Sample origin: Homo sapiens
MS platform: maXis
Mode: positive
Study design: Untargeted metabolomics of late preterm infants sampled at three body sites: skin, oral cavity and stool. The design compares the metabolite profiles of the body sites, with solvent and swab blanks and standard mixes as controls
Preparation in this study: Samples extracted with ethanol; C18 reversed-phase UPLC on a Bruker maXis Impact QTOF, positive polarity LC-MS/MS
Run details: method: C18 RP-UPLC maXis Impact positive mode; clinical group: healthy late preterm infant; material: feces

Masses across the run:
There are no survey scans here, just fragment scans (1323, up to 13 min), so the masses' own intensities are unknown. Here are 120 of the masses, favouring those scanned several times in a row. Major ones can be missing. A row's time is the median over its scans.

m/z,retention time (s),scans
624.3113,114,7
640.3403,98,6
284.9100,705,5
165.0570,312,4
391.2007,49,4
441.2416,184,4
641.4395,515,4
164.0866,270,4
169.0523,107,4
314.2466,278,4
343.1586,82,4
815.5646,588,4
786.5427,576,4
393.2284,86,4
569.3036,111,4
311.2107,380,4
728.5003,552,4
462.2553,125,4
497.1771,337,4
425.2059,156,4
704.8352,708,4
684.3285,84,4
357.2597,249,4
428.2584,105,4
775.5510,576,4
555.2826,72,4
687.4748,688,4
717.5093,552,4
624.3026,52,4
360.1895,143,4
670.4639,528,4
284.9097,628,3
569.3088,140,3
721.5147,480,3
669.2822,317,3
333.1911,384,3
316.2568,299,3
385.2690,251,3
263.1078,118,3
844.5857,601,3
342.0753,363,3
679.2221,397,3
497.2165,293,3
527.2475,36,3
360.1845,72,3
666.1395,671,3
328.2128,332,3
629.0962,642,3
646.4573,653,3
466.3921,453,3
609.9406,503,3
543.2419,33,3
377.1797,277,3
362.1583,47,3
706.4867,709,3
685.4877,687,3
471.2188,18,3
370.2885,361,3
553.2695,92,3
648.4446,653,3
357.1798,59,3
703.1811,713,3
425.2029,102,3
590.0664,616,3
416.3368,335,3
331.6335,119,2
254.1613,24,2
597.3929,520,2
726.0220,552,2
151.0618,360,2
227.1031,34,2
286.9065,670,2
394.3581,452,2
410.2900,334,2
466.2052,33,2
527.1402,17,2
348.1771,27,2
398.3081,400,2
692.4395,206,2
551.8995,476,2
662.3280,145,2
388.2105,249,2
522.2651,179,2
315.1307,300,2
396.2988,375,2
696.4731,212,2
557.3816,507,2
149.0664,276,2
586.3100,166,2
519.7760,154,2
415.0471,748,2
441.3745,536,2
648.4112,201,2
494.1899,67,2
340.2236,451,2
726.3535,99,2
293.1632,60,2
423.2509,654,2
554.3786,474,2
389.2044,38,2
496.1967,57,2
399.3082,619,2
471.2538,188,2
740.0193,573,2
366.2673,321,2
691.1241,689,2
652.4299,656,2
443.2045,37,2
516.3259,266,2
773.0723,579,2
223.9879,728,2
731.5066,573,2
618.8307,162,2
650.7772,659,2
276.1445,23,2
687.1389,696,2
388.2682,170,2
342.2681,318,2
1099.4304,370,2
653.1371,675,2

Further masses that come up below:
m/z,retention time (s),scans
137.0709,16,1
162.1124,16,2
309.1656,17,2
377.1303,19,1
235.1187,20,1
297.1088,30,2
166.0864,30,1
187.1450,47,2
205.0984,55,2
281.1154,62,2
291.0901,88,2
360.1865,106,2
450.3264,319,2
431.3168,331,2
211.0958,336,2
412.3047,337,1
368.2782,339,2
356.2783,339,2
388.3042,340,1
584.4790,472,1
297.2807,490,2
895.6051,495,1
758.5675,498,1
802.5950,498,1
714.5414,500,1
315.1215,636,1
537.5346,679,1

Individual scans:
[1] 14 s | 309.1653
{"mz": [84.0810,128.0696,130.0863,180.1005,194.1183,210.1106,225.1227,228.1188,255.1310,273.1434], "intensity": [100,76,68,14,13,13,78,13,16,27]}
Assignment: Fragments: 225.1227 C11H17N2O3+, 84.0810 C5H10N+. [M+H]+ of C12H24N2O7. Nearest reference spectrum fructosyl-lysine, NC(CCCCNCC(=O)C(O)C(O)C(O)CO)C(=O)O; the fit is partial, so an isomer is as likely. Belongs to Organic acids and derivatives > Carboxylic acids and derivatives.

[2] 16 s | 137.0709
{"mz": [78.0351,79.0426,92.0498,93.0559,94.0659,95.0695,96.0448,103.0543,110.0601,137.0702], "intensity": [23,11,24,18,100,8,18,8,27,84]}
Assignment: Putatively 1-Methylnicotinamide (C7H9N2O, [M]+): C[n+]1cccc(C(N)=O)c1. Belongs to Pyridines and derivatives.

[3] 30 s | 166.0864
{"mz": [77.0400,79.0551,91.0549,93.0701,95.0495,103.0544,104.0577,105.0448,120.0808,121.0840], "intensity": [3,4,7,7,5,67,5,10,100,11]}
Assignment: Phenylalanine, C9H11NO2, [M+H]+, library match (level 2). SMILES NC(Cc1ccccc1)C(=O)O. Belongs to Carboxylic acids and derivatives.

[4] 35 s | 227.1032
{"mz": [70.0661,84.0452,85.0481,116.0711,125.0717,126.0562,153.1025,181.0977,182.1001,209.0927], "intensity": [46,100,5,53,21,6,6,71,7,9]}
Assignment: The precursor loses CH2O2 (formic acid (or H2O + CO)) to 181.0977. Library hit: PyroGlu-Pro; C10H14N2O4; [M+H]+; O=C1CCC(C(=O)N2CCCC2C(=O)O)N1. Class: Carboxylic acids and derivatives.

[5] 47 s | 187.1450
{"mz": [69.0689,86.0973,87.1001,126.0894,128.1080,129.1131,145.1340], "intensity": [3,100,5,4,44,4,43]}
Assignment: [M+H]+, C9H18N2O2, CC(=O)NCCCCCNC(C)=O, N-(5-acetamidopentyl)acetamide [level 2]. (Carboxylic acids and derivatives)

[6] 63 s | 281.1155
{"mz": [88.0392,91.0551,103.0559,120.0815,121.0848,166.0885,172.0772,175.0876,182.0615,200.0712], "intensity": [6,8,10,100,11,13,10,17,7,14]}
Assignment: Marker ions: 120.0815 phenylalanine immonium. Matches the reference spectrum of Asp-Phe. Formula C13H16N2O5, ion [M+H]+, structure O=C(O)CC(N)C(=O)NC(Cc1ccccc1)C(=O)O. Class: Carboxylic acids and derivatives.

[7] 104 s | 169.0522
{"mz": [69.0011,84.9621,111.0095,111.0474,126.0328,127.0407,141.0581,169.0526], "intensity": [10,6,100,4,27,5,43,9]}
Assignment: Tentatively 2,6-Dimethoxyquinone, COC1=CC(=O)C=C(OC)C1=O (C8H8O4, [M+H]+). Class: Organooxygen compounds.
Candidates for C8H8O4 [M+H]+, with the chance of each:
- 2,6-Dimethoxyquinone, COC1=CC(=O)C=C(OC)C1=O, p=0.60
- 2,5-Dimethoxy-1,4-benzoquinone, COC1=CC(=O)C(OC)=CC1=O, p=0.14
- 4,5-dimethoxycyclohexa-3,5-diene-1,2-dione, COC1=CC(=O)C(=O)C=C1OC, p=0.05
- 3,5-dimethoxycyclohexa-3,5-diene-1,2-dione, COC1=CC(=O)C(=O)C(OC)=C1, p=0.04
- not listed, p=0.17

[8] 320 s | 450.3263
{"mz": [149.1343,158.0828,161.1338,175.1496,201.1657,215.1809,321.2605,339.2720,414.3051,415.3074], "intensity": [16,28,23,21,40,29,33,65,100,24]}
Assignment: Fragment formulas: 414.3051 C26H40NO3+, 339.2720 C24H35O+, 321.2605 C24H33+, 215.1809 C16H23+, 201.1657 C15H21+, 158.0828 C7H12NO3+. [M+H]+ of C26H43NO5, probably Glycoursodeoxycholic acid, CC(CCC(=O)NCC(=O)O)C1CCC2C3C(O)CC4CC(O)CCC4(C)C3CCC12C. Class: Steroids and steroid derivatives.
Candidates for C26H43NO5 [M+H]+, with the chance of each:
- Glycoursodeoxycholic acid, CC(CCC(=O)NCC(=O)O)C1CCC2C3C(O)CC4CC(O)CCC4(C)C3CCC12C, p=0.84
- glycodeoxycholic acid, CC(CCC(=O)NCC(=O)O)C1CCC2C3CCC4CC(O)CCC4(C)C3CC(O)C12C, p=0.03
- not listed, p=0.13

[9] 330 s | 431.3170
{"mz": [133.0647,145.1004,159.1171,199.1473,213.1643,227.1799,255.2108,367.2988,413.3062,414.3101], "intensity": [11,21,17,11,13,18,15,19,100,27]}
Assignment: Level 2: C27H46O6 | [M+H-2H2O]+ | CC(CCCC(CO)C(=O)O)C1CCC2C3C(O)CC4CC(O)CCC4(C)C3CC(O)C12C

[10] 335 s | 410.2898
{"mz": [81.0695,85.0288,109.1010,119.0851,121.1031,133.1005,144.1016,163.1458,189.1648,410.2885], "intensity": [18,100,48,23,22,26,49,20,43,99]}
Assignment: Assigned product ions: 189.1648 C14H21+, 144.1016 C7H14NO2+, 133.1005 C10H13+, 119.0851 C9H11+, 109.1010 C8H13+, 85.0288 C4H5O2+. CAR 16:3;O, C23H39NO5, [M+H]+; acylcarnitine by its class-specific fragments. The places of the oxygens and of any double bond are not determined.

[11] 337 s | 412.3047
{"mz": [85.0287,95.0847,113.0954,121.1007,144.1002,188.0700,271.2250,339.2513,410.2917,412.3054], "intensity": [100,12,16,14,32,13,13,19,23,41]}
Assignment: Fragment formulas: 339.2513 C20H35O4+, 85.0287 C4H5O2+. A weak lead: CAR 16:2;O, C23H41NO5, [M+H]+.

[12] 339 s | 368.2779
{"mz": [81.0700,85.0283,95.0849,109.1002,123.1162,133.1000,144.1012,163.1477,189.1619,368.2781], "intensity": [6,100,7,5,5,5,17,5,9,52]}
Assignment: Assigned ions: 144.1012 C7H14NO2+, 95.0849 C7H11+, 85.0283 C4H5O2+, 81.0700 C6H9+. Fragments are those of a acylcarnitine. Mass fits CAR 14:2, C21H37NO4, as [M+H]+.

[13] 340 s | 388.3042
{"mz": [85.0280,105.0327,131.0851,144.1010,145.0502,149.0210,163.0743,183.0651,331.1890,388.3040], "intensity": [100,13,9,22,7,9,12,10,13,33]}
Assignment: acylcarnitine; CAR 14:0;O; C21H41NO5; [M+H]+.

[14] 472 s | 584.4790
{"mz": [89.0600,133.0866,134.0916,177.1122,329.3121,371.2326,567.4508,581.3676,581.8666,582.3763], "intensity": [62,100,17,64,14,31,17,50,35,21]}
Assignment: Tentatively CCCCCCCCCCCCCCOCCOCCOCCOCCOCCOCCOCCOCCO or a related isomer (C30H62O9, [M+NH4]+). A better scan would help confirm this.

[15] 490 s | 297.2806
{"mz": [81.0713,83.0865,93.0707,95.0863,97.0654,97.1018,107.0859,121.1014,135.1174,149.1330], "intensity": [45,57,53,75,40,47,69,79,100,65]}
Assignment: Likely the lipid FA 18:1 methyl ester (C19H36O2, [M+H]+).

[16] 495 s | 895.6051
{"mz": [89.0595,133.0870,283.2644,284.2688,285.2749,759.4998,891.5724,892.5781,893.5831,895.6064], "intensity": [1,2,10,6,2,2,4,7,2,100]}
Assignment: Tentatively CCCCCCCCCCCCCCCC(=O)OCCOCCOCCOCCOCCOCCOCCOCCOCCOCCOCCOCCOCCOCCO or a related isomer (C44H88O16, [M+Na]+).

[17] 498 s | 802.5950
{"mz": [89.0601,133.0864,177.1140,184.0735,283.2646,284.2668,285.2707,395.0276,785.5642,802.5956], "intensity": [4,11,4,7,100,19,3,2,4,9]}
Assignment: Assigned product ions: 283.2646 C18H35O2+, 177.1140 C8H17O4+, 133.0864 C6H13O3+, 89.0601 C4H9O2+. Likely CCCCCCCCCCCCCCCC(=O)OCCOCCOCCOCCOCCOCCOCCOCCOCCOCCOCCOCCO or a close isomer (C40H80O14, [M+NH4]+). Class: Fatty Acyls.

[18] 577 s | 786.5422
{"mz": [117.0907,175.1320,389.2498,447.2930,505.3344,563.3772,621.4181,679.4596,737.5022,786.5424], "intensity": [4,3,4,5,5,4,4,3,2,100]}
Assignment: Likely the lipid PC O-36:6 (C44H78NO7P, [M+Na]+). This ion alone may not settle the call.

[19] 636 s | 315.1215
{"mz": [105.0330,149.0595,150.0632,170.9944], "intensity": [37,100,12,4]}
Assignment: Tentatively Diethylene glycol dibenzoate, O=C(OCCOCCOC(=O)c1ccccc1)c1ccccc1 (C18H18O5, [M+H]+). A better scan would help confirm this.
Candidates for C18H18O5 [M+H]+, with the chance of each:
- Diethylene glycol dibenzoate, O=C(OCCOCCOC(=O)c1ccccc1)c1ccccc1, p=0.62
- not listed, p=0.38

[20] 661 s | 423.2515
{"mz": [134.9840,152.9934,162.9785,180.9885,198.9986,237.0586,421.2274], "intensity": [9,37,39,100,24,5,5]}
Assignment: Tentatively dibutyl 2-dibutoxyphosphorylbutanedioate, CCCCOC(=O)CC(C(=O)OCCCC)P(=O)(OCCCC)OCCCC (C20H39O7P, [M+H]+). A better scan would help confirm this.
Candidates for C20H39O7P [M+H]+, with the chance of each:
- dibutyl 2-dibutoxyphosphorylbutanedioate, CCCCOC(=O)CC(C(=O)OCCCC)P(=O)(OCCCC)OCCCC, p=0.58
- not listed, p=0.42

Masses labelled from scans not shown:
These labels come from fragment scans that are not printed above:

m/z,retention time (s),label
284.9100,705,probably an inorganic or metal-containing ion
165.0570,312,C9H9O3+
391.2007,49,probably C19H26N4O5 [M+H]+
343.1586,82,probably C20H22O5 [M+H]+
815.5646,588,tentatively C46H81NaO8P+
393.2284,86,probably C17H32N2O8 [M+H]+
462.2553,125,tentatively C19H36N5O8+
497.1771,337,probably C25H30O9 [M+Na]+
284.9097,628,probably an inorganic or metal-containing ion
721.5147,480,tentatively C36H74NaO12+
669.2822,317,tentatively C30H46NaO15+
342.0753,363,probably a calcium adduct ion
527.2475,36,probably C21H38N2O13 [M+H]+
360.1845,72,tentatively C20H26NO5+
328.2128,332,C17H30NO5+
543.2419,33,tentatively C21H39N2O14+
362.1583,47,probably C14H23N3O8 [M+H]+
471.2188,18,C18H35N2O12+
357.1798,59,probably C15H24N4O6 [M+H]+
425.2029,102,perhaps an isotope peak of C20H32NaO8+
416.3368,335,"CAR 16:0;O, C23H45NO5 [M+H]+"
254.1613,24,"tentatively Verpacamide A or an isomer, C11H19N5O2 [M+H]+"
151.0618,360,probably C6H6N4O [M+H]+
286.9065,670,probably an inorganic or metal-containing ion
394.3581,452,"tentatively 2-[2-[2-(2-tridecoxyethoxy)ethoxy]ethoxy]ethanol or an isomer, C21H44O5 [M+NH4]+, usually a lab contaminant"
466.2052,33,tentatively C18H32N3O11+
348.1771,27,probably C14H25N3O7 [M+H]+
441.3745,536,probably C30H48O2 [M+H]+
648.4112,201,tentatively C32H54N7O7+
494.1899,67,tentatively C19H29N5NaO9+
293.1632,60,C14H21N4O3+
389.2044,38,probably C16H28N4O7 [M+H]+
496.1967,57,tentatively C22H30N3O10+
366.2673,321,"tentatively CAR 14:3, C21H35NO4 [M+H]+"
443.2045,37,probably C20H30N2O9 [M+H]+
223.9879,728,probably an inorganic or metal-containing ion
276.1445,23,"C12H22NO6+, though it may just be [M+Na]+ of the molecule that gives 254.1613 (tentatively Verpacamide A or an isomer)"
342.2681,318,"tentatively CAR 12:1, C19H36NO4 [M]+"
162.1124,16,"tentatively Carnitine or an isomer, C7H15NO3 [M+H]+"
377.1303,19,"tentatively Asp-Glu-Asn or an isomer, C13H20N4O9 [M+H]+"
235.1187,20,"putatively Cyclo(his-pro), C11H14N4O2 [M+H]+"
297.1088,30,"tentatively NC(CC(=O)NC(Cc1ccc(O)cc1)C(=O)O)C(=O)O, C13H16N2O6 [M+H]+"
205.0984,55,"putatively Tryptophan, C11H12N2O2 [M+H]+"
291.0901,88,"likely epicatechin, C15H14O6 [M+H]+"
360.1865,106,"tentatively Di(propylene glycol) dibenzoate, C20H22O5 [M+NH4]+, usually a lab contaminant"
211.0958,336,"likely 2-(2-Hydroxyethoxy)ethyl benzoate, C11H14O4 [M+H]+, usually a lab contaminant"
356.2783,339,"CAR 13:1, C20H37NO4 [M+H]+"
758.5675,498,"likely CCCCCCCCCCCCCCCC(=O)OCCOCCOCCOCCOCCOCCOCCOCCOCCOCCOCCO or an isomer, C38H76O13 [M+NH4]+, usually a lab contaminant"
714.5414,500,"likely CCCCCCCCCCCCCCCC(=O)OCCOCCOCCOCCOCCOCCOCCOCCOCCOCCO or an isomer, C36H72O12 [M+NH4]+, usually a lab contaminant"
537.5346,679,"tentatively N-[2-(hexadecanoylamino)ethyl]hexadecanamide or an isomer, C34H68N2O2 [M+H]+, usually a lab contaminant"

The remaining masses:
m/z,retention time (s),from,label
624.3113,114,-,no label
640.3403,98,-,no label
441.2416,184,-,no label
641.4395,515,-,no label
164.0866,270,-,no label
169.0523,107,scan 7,"tentatively 2,6-Dimethoxyquinone, C8H8O4 [M+H]+"
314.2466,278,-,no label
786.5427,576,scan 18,"likely PC O-36:6, C44H78NO7P [M+Na]+"
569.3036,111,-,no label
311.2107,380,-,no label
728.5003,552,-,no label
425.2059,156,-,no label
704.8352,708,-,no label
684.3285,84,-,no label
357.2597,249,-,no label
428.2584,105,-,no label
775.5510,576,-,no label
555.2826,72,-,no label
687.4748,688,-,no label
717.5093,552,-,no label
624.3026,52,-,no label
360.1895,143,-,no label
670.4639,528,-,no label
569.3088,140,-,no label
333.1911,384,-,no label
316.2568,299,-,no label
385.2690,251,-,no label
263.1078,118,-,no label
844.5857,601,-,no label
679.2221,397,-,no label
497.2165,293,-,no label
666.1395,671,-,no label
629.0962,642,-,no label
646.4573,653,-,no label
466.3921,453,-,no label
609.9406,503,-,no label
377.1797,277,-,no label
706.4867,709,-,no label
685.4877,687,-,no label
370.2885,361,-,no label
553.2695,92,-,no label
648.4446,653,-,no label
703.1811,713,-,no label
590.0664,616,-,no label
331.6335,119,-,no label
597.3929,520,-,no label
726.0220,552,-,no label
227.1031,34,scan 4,"putatively PyroGlu-Pro, C10H14N2O4 [M+H]+"
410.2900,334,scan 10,"CAR 16:3;O, C23H39NO5 [M+H]+"
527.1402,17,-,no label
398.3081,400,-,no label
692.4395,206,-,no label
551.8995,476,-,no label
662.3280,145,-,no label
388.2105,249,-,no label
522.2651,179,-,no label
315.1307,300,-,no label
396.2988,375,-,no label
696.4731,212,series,"probably a PEG-type polymer or detergent, one of a series 44.026 Da apart in neutral mass"
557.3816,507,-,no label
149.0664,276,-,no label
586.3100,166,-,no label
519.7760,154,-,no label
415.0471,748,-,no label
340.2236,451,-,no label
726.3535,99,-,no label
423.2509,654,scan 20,"tentatively dibutyl 2-dibutoxyphosphorylbutanedioate, C20H39O7P [M+H]+, usually a lab contaminant"
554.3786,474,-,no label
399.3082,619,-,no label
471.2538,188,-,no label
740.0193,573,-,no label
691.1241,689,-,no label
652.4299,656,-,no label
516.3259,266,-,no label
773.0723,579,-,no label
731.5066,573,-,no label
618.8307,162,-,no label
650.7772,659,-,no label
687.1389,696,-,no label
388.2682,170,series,"probably a PEG-type polymer or detergent, one of a series 44.026 Da apart in neutral mass"
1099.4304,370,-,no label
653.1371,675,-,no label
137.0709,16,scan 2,"putatively 1-Methylnicotinamide, C7H9N2O [M]+"
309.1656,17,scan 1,"tentatively fructosyl-lysine or an isomer, C12H24N2O7 [M+H]+"
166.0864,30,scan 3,"putatively Phenylalanine, C9H11NO2 [M+H]+"
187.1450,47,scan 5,"putatively N-(5-acetamidopentyl)acetamide, C9H18N2O2 [M+H]+"
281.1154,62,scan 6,"putatively Asp-Phe, C13H16N2O5 [M+H]+"
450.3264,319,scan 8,"likely Glycoursodeoxycholic acid, C26H43NO5 [M+H]+"
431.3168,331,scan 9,"putatively CC(CCCC(CO)C(=O)O)C1CCC2C3C(O)CC4CC(O)CCC4(C)C3CC(O)C12C, C27H46O6 [M+H-2H2O]+"
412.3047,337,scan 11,"tentatively CAR 16:2;O, C23H41NO5 [M+H]+"
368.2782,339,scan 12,"CAR 14:2, C21H37NO4 [M+H]+"
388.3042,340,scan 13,"CAR 14:0;O, C21H41NO5 [M+H]+"
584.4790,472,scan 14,"tentatively CCCCCCCCCCCCCCOCCOCCOCCOCCOCCOCCOCCOCCO or an isomer, C30H62O9 [M+NH4]+, usually a lab contaminant"
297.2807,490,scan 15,"likely FA 18:1 methyl ester, C19H36O2 [M+H]+"
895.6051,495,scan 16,"tentatively CCCCCCCCCCCCCCCC(=O)OCCOCCOCCOCCOCCOCCOCCOCCOCCOCCOCCOCCOCCOCCO or an isomer, C44H88O16 [M+Na]+, usually a lab contaminant"
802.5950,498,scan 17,"likely CCCCCCCCCCCCCCCC(=O)OCCOCCOCCOCCOCCOCCOCCOCCOCCOCCOCCOCCO or an isomer, C40H80O14 [M+NH4]+, usually a lab contaminant"
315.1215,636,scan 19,"tentatively Diethylene glycol dibenzoate, C18H18O5 [M+H]+, usually a lab contaminant"

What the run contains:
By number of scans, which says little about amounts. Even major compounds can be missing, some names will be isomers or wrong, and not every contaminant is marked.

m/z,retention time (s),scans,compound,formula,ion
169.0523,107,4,"tentatively 2,6-Dimethoxyquinone",C8H8O4,[M+H]+
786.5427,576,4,likely PC O-36:6,C44H78NO7P,[M+Na]+
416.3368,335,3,CAR 16:0;O,C23H45NO5,[M+H]+
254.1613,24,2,tentatively Verpacamide A or an isomer,C11H19N5O2,[M+H]+
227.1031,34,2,putatively PyroGlu-Pro,C10H14N2O4,[M+H]+
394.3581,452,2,"tentatively 2-[2-[2-(2-tridecoxyethoxy)ethoxy]ethoxy]ethanol or an isomer, usually a lab contaminant",C21H44O5,[M+NH4]+
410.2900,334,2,CAR 16:3;O,C23H39NO5,[M+H]+
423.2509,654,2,"tentatively dibutyl 2-dibutoxyphosphorylbutanedioate, usually a lab contaminant",C20H39O7P,[M+H]+
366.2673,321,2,tentatively CAR 14:3,C21H35NO4,[M+H]+
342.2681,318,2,tentatively CAR 12:1,C19H36NO4,[M]+
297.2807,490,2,likely FA 18:1 methyl ester,C19H36O2,[M+H]+
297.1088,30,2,tentatively NC(CC(=O)NC(Cc1ccc(O)cc1)C(=O)O)C(=O)O,C13H16N2O6,[M+H]+
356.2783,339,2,CAR 13:1,C20H37NO4,[M+H]+
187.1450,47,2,putatively N-(5-acetamidopentyl)acetamide,C9H18N2O2,[M+H]+
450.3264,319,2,likely Glycoursodeoxycholic acid,C26H43NO5,[M+H]+
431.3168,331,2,putatively CC(CCCC(CO)C(=O)O)C1CCC2C3C(O)CC4CC(O)CCC4(C)C3CC(O)C12C,C27H46O6,[M+H-2H2O]+
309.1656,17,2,tentatively fructosyl-lysine or an isomer,C12H24N2O7,[M+H]+
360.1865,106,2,"tentatively Di(propylene glycol) dibenzoate, usually a lab contaminant",C20H22O5,[M+NH4]+
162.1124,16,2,tentatively Carnitine or an isomer,C7H15NO3,[M+H]+
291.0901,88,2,likely epicatechin,C15H14O6,[M+H]+
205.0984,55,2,putatively Tryptophan,C11H12N2O2,[M+H]+
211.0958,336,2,"likely 2-(2-Hydroxyethoxy)ethyl benzoate, usually a lab contaminant",C11H14O4,[M+H]+
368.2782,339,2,CAR 14:2,C21H37NO4,[M+H]+
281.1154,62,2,putatively Asp-Phe,C13H16N2O5,[M+H]+
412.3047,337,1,tentatively CAR 16:2;O,C23H41NO5,[M+H]+
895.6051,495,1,"tentatively CCCCCCCCCCCCCCCC(=O)OCCOCCOCCOCCOCCOCCOCCOCCOCCOCCOCCOCCOCCOCCO or an isomer, usually a lab contaminant",C44H88O16,[M+Na]+
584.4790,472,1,"tentatively CCCCCCCCCCCCCCOCCOCCOCCOCCOCCOCCOCCOCCO or an isomer, usually a lab contaminant",C30H62O9,[M+NH4]+
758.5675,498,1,"likely CCCCCCCCCCCCCCCC(=O)OCCOCCOCCOCCOCCOCCOCCOCCOCCOCCOCCO or an isomer, usually a lab contaminant",C38H76O13,[M+NH4]+
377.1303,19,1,tentatively Asp-Glu-Asn or an isomer,C13H20N4O9,[M+H]+
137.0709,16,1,putatively 1-Methylnicotinamide,C7H9N2O,[M]+
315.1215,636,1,"tentatively Diethylene glycol dibenzoate, usually a lab contaminant",C18H18O5,[M+H]+
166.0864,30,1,putatively Phenylalanine,C9H11NO2,[M+H]+
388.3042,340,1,CAR 14:0;O,C21H41NO5,[M+H]+
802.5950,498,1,"likely CCCCCCCCCCCCCCCC(=O)OCCOCCOCCOCCOCCOCCOCCOCCOCCOCCOCCOCCO or an isomer, usually a lab contaminant",C40H80O14,[M+NH4]+
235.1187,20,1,putatively Cyclo(his-pro),C11H14N4O2,[M+H]+
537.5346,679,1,"tentatively N-[2-(hexadecanoylamino)ethyl]hexadecanamide or an isomer, usually a lab contaminant",C34H68N2O2,[M+H]+
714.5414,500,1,"likely CCCCCCCCCCCCCCCC(=O)OCCOCCOCCOCCOCCOCCOCCOCCOCCOCCO or an isomer, usually a lab contaminant",C36H72O12,[M+NH4]+